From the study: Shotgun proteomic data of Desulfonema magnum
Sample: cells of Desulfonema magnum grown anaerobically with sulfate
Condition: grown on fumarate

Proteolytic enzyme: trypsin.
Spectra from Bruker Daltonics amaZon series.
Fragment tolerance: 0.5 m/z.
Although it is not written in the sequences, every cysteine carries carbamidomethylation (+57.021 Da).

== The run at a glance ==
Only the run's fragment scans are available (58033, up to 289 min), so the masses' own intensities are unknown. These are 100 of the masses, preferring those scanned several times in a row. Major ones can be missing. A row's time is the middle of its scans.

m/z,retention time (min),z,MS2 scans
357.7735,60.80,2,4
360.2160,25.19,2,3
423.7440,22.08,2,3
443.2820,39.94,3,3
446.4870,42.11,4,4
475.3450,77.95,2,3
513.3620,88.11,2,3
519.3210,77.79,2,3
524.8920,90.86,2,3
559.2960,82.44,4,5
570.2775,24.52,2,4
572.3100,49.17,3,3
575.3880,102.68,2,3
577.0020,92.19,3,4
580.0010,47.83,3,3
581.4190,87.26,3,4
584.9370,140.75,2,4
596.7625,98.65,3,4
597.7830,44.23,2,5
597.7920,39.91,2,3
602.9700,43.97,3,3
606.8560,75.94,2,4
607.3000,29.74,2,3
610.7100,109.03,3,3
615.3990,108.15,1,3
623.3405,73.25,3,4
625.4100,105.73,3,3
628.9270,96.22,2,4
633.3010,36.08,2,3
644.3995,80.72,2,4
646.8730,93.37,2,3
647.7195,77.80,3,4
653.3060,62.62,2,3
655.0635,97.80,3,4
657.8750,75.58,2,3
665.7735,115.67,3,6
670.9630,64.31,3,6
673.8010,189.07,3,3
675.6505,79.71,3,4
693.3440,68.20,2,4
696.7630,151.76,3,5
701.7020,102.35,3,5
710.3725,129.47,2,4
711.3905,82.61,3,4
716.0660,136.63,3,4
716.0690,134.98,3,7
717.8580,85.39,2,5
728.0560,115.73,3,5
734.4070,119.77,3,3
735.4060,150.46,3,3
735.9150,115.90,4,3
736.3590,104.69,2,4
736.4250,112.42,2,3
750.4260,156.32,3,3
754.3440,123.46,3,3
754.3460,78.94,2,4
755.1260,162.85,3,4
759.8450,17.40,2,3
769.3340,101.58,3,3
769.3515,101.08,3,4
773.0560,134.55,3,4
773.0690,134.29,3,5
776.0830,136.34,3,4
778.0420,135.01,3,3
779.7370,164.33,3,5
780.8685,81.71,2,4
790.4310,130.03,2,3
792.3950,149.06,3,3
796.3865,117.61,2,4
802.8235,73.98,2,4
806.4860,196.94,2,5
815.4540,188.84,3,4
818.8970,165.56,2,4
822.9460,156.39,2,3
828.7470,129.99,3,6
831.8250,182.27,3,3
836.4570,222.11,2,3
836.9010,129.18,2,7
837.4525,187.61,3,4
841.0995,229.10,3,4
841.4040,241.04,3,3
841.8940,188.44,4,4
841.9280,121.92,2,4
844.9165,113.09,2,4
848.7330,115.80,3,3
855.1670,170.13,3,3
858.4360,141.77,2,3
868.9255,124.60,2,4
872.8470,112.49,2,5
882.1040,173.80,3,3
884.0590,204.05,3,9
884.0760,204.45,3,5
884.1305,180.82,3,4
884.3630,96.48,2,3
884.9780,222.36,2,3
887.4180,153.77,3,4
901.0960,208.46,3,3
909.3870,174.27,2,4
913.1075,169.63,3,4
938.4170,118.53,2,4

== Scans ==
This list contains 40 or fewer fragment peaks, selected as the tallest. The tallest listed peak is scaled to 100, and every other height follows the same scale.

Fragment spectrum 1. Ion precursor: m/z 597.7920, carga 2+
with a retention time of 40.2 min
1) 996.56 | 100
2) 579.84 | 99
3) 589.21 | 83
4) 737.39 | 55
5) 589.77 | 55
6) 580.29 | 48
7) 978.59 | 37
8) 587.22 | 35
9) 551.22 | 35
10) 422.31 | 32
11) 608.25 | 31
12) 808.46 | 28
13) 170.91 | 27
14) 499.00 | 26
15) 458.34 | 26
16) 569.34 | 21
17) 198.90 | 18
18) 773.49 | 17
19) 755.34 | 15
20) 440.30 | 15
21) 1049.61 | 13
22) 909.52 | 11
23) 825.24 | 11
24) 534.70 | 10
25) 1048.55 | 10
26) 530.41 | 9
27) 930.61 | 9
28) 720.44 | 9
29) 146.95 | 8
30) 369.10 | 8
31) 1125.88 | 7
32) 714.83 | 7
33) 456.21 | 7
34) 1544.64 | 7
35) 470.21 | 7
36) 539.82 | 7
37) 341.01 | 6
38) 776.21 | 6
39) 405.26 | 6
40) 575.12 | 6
Top candidate: VVSTAEGEFQK (confident)
Labelled peaks: {"405.26": "y3-NH3", "422.31": "y3", "440.30": "b5-H2O", "458.34": "b5", "499.00": "y9++", "551.22": "y4", "569.34": "b6-H2O", "587.22": "b6", "589.21": "precursor-H2O++", "589.77": "precursor-NH3++", "608.25": "y5", "720.44": "y6-NH3", "737.39": "y6", "755.34": "b8-H2O", "773.49": "b8", "808.46": "y7", "909.52": "y8", "996.56": "y9", "1048.55": "b10"}

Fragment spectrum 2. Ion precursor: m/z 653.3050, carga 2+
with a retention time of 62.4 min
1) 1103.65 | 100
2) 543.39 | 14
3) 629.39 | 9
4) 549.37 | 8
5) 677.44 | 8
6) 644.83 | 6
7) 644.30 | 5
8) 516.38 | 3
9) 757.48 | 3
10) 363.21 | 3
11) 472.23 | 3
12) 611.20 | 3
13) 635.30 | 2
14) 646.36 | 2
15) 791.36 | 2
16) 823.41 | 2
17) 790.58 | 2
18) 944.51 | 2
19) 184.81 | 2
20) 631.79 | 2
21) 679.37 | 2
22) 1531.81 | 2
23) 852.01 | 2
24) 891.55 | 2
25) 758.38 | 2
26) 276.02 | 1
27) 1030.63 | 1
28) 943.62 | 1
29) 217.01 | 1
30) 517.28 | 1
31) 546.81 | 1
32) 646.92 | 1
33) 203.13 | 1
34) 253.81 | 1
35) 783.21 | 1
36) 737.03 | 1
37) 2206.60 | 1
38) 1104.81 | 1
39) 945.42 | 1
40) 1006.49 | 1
Top candidate: SDPDTIQWSEK (confident)
Labelled peaks: {"203.13": "b2", "363.21": "y3", "516.38": "b5", "517.28": "b5 iso1", "543.39": "y9-H2O++", "549.37": "y4", "611.20": "b6-H2O", "629.39": "b6", "644.30": "precursor-H2O++", "677.44": "y5", "757.48": "b7", "758.38": "b7 iso1", "1030.63": "b9", "1103.65": "y9", "1104.81": "y9 iso1"}

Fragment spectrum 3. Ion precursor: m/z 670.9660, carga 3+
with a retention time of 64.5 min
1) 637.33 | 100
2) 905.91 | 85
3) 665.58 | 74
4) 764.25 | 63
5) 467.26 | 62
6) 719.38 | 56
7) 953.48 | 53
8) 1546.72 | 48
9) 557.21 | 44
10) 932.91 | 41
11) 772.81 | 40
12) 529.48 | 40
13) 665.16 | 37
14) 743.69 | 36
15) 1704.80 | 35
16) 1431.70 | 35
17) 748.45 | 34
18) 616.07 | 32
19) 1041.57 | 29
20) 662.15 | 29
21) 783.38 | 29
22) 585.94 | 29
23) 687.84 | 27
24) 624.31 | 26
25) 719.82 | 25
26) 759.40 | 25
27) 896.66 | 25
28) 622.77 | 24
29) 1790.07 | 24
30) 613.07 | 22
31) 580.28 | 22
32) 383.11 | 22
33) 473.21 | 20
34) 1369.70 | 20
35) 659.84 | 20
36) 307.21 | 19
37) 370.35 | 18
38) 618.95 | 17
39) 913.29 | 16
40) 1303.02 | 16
Top candidate: AENMKPCNIGMQGICCK (confident)
Labelled peaks: {"307.21": "y2", "383.11": "y6++", "467.26": "y3", "473.21": "b8++", "580.28": "y4", "637.33": "y5", "665.16": "precursor-H2O+++", "687.84": "b12++", "719.38": "y12++", "772.81": "b14++", "783.38": "y13++", "905.91": "y15++", "932.91": "b16++", "953.48": "y8", "1431.70": "b13", "1704.80": "b15"}

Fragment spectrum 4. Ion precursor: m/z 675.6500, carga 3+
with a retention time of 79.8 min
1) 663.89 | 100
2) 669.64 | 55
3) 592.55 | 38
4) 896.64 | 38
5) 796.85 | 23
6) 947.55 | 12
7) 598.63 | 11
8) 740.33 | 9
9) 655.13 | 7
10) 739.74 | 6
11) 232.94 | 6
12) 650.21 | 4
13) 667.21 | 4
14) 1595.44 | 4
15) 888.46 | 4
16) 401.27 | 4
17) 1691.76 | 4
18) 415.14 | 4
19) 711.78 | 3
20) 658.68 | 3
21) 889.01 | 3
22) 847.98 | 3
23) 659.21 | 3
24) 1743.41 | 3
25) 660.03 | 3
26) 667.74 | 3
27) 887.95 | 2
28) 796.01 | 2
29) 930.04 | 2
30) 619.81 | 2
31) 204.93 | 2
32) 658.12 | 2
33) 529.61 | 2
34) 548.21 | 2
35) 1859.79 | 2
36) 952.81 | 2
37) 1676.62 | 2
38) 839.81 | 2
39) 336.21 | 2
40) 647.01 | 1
Top candidate: MTTVNGLFTSGDGVGCSGHK (probable)
Labelled peaks: {"232.94": "b2", "401.27": "y8++", "415.14": "b4-H2O", "592.55": "y18-H2O+++", "598.63": "y18+++", "655.13": "y13++", "669.64": "precursor-H2O+++", "711.78": "y14++", "740.33": "y15++", "796.85": "y16++", "887.95": "y18-H2O++", "896.64": "y18++", "947.55": "y19++ or b9-H2O", "1691.76": "y17"}

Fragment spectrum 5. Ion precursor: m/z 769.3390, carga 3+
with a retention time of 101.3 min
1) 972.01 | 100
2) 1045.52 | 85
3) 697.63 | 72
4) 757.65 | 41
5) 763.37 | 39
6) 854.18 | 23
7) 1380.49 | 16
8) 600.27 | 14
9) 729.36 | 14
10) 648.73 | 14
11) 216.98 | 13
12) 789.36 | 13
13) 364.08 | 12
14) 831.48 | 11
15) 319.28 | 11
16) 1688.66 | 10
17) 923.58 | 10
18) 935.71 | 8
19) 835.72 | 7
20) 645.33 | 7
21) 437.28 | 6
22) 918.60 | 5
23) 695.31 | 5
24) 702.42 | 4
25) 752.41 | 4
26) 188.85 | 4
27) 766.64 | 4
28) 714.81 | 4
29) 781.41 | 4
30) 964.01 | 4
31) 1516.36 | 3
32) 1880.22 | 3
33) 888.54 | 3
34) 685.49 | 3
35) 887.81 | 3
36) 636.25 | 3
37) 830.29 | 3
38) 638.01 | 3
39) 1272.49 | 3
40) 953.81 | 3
Top candidate: SEFPALEEDQKDSTEYFDR (confident)
Labelled peaks: {"216.98": "b2", "364.08": "b3", "437.28": "y3", "600.27": "y4", "638.01": "b11++", "645.33": "b6", "648.73": "y16+++", "695.31": "b12++", "697.63": "y17+++", "702.42": "y11++", "729.36": "y5", "763.37": "precursor-H2O+++", "766.64": "y12++", "789.36": "b14++", "830.29": "y6", "831.48": "y13++", "854.18": "b15++", "887.81": "y14++", "923.58": "y15++", "935.71": "b16++", "972.01": "y16++", "1045.52": "y17++", "1688.66": "b15-H2O"}

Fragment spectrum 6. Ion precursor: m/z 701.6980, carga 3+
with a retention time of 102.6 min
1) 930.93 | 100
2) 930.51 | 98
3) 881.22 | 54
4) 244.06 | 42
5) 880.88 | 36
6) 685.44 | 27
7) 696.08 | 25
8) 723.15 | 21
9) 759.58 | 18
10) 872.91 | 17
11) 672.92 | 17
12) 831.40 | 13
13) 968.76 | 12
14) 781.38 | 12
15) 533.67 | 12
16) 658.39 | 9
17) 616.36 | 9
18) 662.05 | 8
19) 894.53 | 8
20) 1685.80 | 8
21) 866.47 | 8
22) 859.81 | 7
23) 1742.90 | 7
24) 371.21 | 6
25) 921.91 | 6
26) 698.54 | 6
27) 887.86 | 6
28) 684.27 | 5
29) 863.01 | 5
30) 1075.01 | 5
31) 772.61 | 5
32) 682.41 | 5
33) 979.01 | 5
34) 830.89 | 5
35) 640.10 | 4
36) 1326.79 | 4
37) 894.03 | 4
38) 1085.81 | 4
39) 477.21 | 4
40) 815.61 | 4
Top candidate: MGSHSSPTGEIFLTDTVVPK (probable)
Labelled peaks: {"244.06": "y2", "477.21": "b10-H2O++", "533.67": "b11-H2O++", "616.36": "b12++", "658.39": "y6", "672.92": "b13++", "684.27": "b7", "696.08": "precursor-H2O+++", "723.15": "b14++", "759.58": "y7", "831.40": "b16++", "881.22": "b17++", "930.93": "b18++", "979.01": "b19++", "1326.79": "b13-H2O", "1742.90": "b17-H2O"}

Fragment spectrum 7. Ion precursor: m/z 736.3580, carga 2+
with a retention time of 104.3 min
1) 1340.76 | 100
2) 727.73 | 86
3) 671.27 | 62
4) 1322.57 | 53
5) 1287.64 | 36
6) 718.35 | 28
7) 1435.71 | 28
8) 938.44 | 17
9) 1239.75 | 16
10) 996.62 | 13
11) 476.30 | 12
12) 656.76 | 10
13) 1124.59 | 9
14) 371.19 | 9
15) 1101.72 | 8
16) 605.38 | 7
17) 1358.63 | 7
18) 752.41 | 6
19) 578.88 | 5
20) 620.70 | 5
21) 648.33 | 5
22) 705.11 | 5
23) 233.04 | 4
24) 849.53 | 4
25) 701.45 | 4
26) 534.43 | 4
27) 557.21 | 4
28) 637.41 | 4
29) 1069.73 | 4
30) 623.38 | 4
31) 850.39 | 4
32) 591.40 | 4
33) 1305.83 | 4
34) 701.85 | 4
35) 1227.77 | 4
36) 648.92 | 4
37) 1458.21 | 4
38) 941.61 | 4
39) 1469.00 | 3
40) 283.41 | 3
Top candidate: ALGEYGEEFKDTL (confident)
Labelled peaks: {"233.04": "y2", "371.19": "b4", "476.30": "y4", "534.43": "b5", "591.40": "b6", "605.38": "y5-H2O", "623.38": "y5", "671.27": "b12++", "727.73": "precursor-H2O++", "752.41": "y6", "849.53": "b8", "938.44": "y8", "996.62": "b9", "1101.72": "y9", "1124.59": "b10", "1239.75": "b11", "1287.64": "y11", "1322.57": "b12-H2O", "1340.76": "b12"}

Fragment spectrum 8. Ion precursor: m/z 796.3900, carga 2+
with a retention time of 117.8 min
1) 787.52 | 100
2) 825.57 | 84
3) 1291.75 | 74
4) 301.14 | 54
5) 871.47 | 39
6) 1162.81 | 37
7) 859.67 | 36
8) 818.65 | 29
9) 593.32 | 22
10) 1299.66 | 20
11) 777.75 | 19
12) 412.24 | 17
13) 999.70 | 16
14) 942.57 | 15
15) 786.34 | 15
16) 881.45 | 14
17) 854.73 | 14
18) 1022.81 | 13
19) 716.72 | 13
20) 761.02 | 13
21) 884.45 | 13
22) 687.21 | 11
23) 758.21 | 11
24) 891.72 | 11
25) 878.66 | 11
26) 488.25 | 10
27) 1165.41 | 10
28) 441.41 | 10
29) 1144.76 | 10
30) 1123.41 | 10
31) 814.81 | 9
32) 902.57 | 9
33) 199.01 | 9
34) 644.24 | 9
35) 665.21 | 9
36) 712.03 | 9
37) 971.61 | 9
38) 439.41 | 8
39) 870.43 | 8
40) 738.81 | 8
Top candidate: LIMEAIEAAGYEPGK (likely)
Labelled peaks: {"301.14": "y3", "412.24": "y4-H2O", "593.32": "y5", "787.52": "precursor-H2O++", "871.47": "b8", "942.57": "b9", "971.61": "a10", "999.70": "b10", "1144.76": "b11-H2O", "1162.81": "b11", "1291.75": "b12"}

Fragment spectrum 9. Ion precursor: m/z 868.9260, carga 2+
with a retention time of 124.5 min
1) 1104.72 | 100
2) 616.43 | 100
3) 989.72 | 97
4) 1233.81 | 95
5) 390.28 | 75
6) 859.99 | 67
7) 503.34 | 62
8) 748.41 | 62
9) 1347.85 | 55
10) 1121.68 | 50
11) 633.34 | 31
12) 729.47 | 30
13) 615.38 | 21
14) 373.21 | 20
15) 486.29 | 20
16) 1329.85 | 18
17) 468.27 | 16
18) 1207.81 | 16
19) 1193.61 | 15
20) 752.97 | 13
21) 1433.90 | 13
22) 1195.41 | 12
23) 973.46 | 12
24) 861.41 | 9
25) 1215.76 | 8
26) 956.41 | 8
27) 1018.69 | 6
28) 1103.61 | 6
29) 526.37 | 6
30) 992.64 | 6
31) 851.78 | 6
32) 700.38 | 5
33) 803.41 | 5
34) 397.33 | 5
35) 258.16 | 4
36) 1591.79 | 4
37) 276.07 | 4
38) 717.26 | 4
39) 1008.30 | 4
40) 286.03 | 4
Top candidate: MTASLEDPYILINEK (confident)
Labelled peaks: {"258.16": "y2-H2O", "373.21": "b4-H2O", "390.28": "y3", "486.29": "b5-H2O", "503.34": "y4", "615.38": "b6-H2O", "616.43": "y5", "633.34": "b6", "729.47": "y6", "748.41": "b7", "752.97": "y13++", "803.41": "y14++", "859.99": "precursor-H2O++", "989.72": "y8", "1103.61": "b10-H2O", "1104.72": "y9", "1121.68": "b10", "1215.76": "y10-H2O", "1233.81": "y10", "1329.85": "b12-H2O or y11-NH3", "1347.85": "b12", "1433.90": "y12"}

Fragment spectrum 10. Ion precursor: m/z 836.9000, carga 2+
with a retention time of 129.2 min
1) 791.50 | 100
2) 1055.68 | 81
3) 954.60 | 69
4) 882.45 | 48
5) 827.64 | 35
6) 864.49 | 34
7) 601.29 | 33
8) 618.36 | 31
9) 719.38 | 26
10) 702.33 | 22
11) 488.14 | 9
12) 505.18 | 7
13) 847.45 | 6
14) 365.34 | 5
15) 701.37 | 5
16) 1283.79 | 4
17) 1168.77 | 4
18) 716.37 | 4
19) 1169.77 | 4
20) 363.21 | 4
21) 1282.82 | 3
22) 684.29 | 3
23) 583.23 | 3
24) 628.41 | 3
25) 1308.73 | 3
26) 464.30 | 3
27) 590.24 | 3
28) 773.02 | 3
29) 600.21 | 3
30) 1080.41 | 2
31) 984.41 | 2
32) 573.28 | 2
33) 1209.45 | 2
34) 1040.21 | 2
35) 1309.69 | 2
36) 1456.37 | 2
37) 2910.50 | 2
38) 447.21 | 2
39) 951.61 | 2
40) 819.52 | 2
Top candidate: GADFNITYPTEVFAK (confident)
Labelled peaks: {"363.21": "a4", "365.34": "y3", "464.30": "y4", "488.14": "b5-NH3", "505.18": "b5", "601.29": "b6-NH3", "618.36": "b6", "701.37": "b7-H2O", "702.33": "b7-NH3", "719.38": "b7", "773.02": "y13++", "791.50": "y7", "827.64": "precursor-H2O++", "864.49": "b8-H2O", "882.45": "b8", "951.61": "a9", "954.60": "y8", "1055.68": "y9", "1080.41": "b10", "1168.77": "y10", "1169.77": "y10 iso1", "1209.45": "b11", "1282.82": "y11", "1308.73": "b12", "1309.69": "b12 iso1"}

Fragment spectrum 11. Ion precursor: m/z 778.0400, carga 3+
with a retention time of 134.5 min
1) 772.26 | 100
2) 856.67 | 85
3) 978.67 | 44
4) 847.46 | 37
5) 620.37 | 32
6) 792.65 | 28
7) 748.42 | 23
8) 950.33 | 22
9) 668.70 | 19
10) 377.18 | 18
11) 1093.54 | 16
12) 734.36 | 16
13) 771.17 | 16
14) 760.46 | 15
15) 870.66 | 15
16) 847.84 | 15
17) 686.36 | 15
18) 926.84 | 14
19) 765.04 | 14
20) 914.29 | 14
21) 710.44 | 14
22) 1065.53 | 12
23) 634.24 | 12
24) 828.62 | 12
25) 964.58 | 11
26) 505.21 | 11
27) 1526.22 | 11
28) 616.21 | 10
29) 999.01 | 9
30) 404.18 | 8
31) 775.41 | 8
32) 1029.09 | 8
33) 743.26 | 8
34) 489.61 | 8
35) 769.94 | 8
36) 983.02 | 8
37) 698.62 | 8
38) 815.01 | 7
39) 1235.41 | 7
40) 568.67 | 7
Top candidate: KTLFENAFNAMSMVQDQTEK (confident)
Labelled peaks: {"377.18": "y3", "489.61": "y8++", "505.21": "y4", "568.67": "b10++", "620.37": "y5", "634.24": "y11++ or b11++", "734.36": "b13-H2O++", "743.26": "b13++", "748.42": "y6", "765.04": "y13++", "772.26": "precursor-H2O+++", "847.46": "y7", "914.29": "b16++", "978.67": "b17++", "1029.09": "b18++", "1065.53": "y9", "1093.54": "b19++ or y19-H2O++"}

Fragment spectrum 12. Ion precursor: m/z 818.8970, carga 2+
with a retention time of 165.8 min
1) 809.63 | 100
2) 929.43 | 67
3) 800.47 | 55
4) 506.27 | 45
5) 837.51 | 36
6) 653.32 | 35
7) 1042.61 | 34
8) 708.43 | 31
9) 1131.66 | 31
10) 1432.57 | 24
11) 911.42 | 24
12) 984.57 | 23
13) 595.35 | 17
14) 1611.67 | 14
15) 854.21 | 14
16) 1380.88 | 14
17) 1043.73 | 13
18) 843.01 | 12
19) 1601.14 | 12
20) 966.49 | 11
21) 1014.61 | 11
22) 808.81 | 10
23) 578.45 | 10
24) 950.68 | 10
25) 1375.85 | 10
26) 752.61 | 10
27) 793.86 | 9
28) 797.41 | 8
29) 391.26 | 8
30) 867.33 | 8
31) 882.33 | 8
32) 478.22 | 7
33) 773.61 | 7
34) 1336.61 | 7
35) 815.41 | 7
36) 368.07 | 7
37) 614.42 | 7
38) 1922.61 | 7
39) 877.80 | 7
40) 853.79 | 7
Top candidate: GFYQVLEFFDESR (confident)
Labelled peaks: {"368.07": "b3", "391.26": "y3", "478.22": "b4-H2O", "506.27": "y4", "578.45": "b5-NH3", "595.35": "b5", "653.32": "y5", "708.43": "b6", "800.47": "y6", "809.63": "precursor-H2O++", "837.51": "b7", "911.42": "y7-H2O", "929.43": "y7", "966.49": "b8-H2O", "984.57": "b8", "1042.61": "y8", "1043.73": "y8 iso1", "1131.66": "b9", "1375.85": "b11", "1432.57": "y11"}

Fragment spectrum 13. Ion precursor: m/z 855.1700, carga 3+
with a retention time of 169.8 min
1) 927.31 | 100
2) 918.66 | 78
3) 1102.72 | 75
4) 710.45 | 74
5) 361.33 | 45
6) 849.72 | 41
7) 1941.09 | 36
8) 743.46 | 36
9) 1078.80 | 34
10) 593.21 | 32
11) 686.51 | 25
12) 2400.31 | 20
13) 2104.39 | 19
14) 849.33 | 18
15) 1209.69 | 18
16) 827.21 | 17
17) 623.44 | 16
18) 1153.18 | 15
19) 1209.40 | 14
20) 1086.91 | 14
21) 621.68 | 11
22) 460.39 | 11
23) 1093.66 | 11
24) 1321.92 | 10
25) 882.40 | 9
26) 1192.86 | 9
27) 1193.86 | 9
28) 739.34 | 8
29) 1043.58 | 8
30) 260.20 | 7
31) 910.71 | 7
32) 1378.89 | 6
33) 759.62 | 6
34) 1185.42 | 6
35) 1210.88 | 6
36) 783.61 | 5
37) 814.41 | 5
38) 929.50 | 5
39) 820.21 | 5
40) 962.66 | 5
Top candidate: HGVVPGLVTILVGENPASISYVTLK (confident)
Labelled peaks: {"260.20": "y2", "361.33": "y3", "460.39": "y4", "593.21": "b12++", "621.68": "b13++", "623.44": "y5", "686.51": "b14++", "710.45": "y6", "739.34": "y14++", "743.46": "b15++", "759.62": "b8", "827.21": "b17++", "849.33": "precursor-H2O+++", "910.71": "y8", "918.66": "b19-H2O++", "927.31": "b19++", "1043.58": "b21-H2O++", "1078.80": "y10", "1185.42": "y23++", "1192.86": "y11", "1209.40": "b24++", "1321.92": "y12", "1378.89": "y13", "1941.09": "b20", "2104.39": "b21", "2400.31": "b24-NH3"}

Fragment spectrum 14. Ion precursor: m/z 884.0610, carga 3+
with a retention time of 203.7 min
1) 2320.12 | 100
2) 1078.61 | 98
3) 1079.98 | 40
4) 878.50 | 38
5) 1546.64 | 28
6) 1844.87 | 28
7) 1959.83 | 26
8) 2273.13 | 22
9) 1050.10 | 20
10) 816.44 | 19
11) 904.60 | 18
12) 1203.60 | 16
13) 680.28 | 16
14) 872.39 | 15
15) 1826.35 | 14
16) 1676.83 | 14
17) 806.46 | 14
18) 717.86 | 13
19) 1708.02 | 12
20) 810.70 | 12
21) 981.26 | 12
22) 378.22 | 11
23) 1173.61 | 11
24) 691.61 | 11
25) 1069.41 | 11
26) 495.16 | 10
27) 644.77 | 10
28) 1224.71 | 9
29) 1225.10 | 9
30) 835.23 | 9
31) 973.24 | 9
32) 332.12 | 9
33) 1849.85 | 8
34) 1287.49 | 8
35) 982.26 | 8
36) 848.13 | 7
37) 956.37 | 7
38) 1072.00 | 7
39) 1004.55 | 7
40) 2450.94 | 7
Top candidate: SDEYGQYMELFNHMVDSILACK (confident)
Labelled peaks: {"332.12": "b3", "378.22": "y3", "495.16": "b4", "644.77": "y11++", "680.28": "b6", "691.61": "y6", "717.86": "y12++", "806.46": "y7", "878.50": "precursor-H2O+++", "904.60": "y15++", "956.37": "b8-H2O", "1050.10": "y17++", "1078.61": "y18++", "1079.98": "b18++", "1173.61": "y10", "1224.71": "y20++", "1287.49": "y11", "1676.83": "y14", "1844.87": "b15", "1959.83": "b16", "2273.13": "b19"}

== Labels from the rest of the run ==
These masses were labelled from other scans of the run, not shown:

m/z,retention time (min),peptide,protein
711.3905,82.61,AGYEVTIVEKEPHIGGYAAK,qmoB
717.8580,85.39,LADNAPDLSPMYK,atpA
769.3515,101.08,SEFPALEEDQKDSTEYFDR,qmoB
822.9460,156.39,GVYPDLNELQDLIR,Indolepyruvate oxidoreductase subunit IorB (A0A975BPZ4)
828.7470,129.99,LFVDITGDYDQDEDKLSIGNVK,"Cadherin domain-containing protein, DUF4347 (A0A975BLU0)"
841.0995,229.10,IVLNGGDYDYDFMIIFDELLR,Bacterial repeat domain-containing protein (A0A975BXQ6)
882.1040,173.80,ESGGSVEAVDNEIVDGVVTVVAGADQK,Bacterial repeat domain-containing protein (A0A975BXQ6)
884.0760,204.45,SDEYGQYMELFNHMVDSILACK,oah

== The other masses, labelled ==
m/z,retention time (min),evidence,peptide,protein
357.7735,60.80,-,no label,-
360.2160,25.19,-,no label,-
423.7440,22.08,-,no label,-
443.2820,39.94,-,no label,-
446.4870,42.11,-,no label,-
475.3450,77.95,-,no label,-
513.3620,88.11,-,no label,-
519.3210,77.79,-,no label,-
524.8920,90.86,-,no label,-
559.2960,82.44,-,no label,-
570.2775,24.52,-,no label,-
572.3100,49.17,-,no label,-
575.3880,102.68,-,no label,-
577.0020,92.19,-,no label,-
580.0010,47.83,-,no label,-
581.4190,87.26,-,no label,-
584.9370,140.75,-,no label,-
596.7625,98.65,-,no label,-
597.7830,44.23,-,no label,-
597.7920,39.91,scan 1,VVSTAEGEFQK,cdhC
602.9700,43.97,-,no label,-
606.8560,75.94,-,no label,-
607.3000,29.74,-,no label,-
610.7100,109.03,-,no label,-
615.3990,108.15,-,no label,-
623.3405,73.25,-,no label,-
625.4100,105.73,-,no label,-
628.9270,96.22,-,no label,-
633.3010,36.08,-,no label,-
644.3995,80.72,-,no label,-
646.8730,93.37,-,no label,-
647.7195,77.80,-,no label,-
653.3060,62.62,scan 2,SDPDTIQWSEK,prpE2
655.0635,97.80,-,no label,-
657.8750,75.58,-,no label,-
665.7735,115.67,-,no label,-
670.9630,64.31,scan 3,AENMKPCNIGMQGICCK,cdhA1
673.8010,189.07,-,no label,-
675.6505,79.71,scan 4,MTTVNGLFTSGDGVGCSGHK,aprA
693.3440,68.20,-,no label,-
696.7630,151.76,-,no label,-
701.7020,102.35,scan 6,MGSHSSPTGEIFLTDTVVPK,acdA1
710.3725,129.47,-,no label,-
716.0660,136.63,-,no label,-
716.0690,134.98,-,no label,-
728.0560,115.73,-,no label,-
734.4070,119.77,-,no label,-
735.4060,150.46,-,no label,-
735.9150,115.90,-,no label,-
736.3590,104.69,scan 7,ALGEYGEEFKDTL,atpA
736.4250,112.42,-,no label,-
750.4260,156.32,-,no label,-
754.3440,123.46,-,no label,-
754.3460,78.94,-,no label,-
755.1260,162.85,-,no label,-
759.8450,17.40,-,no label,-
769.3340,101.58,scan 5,SEFPALEEDQKDSTEYFDR,qmoB
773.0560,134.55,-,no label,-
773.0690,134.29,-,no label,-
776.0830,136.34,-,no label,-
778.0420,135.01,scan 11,KTLFENAFNAMSMVQDQTEK,Phasin domain-containing protein (A0A975GPD3)
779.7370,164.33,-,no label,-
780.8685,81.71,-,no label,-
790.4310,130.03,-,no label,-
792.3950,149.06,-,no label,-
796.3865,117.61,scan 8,LIMEAIEAAGYEPGK (uncertain),"eno, if the peptide is right"
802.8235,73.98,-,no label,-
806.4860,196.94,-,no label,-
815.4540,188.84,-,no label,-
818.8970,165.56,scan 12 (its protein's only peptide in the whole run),GFYQVLEFFDESR,acdA4 (rests on one peptide)
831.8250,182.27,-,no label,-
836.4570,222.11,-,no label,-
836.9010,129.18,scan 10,GADFNITYPTEVFAK,Bacterial repeat domain-containing protein (A0A975BXQ6)
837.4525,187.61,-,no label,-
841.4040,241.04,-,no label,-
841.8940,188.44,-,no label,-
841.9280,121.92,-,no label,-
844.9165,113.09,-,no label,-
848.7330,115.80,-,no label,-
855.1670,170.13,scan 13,HGVVPGLVTILVGENPASISYVTLK,folD
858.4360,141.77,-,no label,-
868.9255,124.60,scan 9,MTASLEDPYILINEK,groL
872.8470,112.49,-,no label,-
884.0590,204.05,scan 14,SDEYGQYMELFNHMVDSILACK,oah
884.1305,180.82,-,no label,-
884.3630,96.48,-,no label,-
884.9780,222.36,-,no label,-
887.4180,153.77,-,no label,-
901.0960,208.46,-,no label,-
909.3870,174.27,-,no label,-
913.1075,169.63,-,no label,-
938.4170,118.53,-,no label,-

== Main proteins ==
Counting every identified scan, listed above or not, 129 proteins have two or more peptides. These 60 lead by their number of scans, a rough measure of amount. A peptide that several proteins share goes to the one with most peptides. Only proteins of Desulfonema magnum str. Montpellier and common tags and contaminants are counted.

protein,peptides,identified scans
"Chaperonin GroEL (groL, A0A975BVW0)",23,147
"Adenylate kinase (adk, A0A975BKU8)",4,59
"Adenylylsulfate reductase, subunit alpha (aprA, A0A975BU68)",16,49
"ATP synthase subunit alpha (atpA, A0A975BXY0)",16,30
"Cadherin domain-containing protein, DUF4347 (dnm_038860, A0A975BLU0)",15,25
"Quinone interacting membrane bound oxidoreductase, subunit B (qmoB, A0A975BTP3)",13,25
"Elongation factor Tu (tuf, A0A975BGK9)",9,24
"ATP synthase subunit beta (atpD, A0A975BXK7)",12,23
"Bifunctional protein FolD (folD, A0A975GM66)",8,22
"Formate-tetrahydrofolate ligase (fhs, A0A975BTN9)",12,19
"Sulfite reductase, dissimilatory-type, subunit beta (dsrB, A0A975GSN7)",8,19
"Bacterial repeat domain-containing protein (dnm_093440, A0A975BXQ6)",7,19
"enoyl-CoA hydratase (dnm_055620, A0A975BPW0)",11,18
"Propionate-CoA ligase (prpE2, A0A975BU89)",10,18
"CO-methylating acetyl-CoA synthase (cdhC, A0A975BGZ4)",9,18
"6-oxocyclohex-1-ene-1-carbonyl-CoA hydratase (oah, A0A975BRH0)",5,18
"Adenylylsulfate reductase, subunit beta (aprB, A0A975BTT8)",5,17
"Sulfite reductase, dissimilatory-type, subunit alpha (dsrA, A0A975GRQ8)",8,16
"Electron transfer flavoprotein (dnm_006980, A0A975BGC6)",10,15
"4-hydroxybenzoyl-CoA reductase, alpha subunit (hcrA, A0A975BW57)",6,15
"Chaperone protein DnaK (dnaK, A0A975BRW0)",9,14
"Oxidoreductase domain-containing protein (dnm_073740, A0A975BTD4)",8,14
"Acetate--CoA ligase (acsA1, A0A975BJM0)",10,13
"Malate dehydrogenase (mdh1, A0A975BMF4)",7,12
"Carbon monoxide dehydrogenase (cdhA1, A0A975BHE3)",6,12
"Glutaconyl-CoA decarboxylase, subunit alpha (gcdA, A0A975BV09)",9,11
"D-3-phosphoglycerate dehydrogenase (serA2, A0A975GS90)",6,11
"sulfate adenylyltransferase (sat, A0A975BU56)",6,11
"Phenylacetate-coenzyme A ligase (dnm_055680, A0A975BPV6)",5,11
"4Fe-4S dicluster domain-containing protein (dnm_036620, A0A975GP77)",10,10
"Elongation factor G (fusA2, A0A975GQC8)",7,10
"Pyruvate carboxylase subunit B, PycB-like (dnm_059070, A0A975GQF6)",7,10
"Propionyl-CoA carboxylase beta chain (pccB, A0A975BR10)",7,10
"Quinone interacting membrane bound oxidoreductase, subunit A (qmoA, A0A975BUM0)",7,10
"Probable transaldolase (tal, A0A975BLU4)",2,10
"propanoyl-CoA C-acyltransferase (dnm_055560, A0A975BR19)",5,8
"Glutamate synthase (NADPH), homotetrameric (dnm_073720, A0A975BU42)",6,7
"Fumarate hydratase class I (fumA, A0A975BU05)",5,7
"Acetyl-CoA decarbonylase/synthase complex, subunit delta (cdhD, A0A975BGJ1)",4,7
"Ion-translocating oxidoreductase complex, subunit C (rnfC2, A0A975GSK6)",4,7
"Anaerobic cobalt chelatase (dnm_048060, A0A975BN45)",4,7
"Pyruvate:ferredoxin oxidoreductase (por1, A0A975BMI6)",6,6
"AMP binding domains-containing protein (dnm_037090, A0A975GNE0)",5,6
"Pterin-binding domain-containing protein (dnm_013350, A0A975BHW6)",5,6
"Indolepyruvate oxidoreductase subunit IorA (iorA2, A0A975BQ53)",4,6
"ATP synthase gamma chain (atpG, A0A975BWY2)",4,6
"Electron transfer flavoprotein subunit beta (dnm_006990, A0A975BGM3)",4,6
"Iron-sulfur cluster carrier protein (dnm_053950, A0A975BPR7)",3,6
"4-hydroxybutyryl-CoA dehydratase (dnm_056620, A0A975GQ26)",5,5
"Enolase (eno, A0A975GL54)",4,5
"Acetyl-CoA acetyltransferase (dnm_074420, A0A975GRY0)",4,5
"Cyclohexane-1-carbonyl-CoA dehydrogenase (acdA3, A0A975BLG8)",4,5
"Large ribosomal subunit protein uL1 (rplA, A0A975BHK9)",4,5
"Phasin domain-containing protein (dnm_047690, A0A975GPD3)",4,5
"Bacterial repeat domain-containing protein (dnm_093410, A0A975GTL6)",3,5
"Formylmethanofuran dehydrogenase subunit E domain-containing protein (dnm_057640, A0A975BQA2)",3,5
"ATP synthase epsilon chain (atpC, A0A975BWT5)",3,5
"Indolepyruvate oxidoreductase subunit IorB (dnm_055670, A0A975BPZ4)",2,5
"Large ribosomal subunit protein bL12 (rplL, A0A975GL12)",2,5
"Acetyl-CoA decarbonylase/synthase complex, subunit gamma (cdhE, A0A975BHJ2)",4,4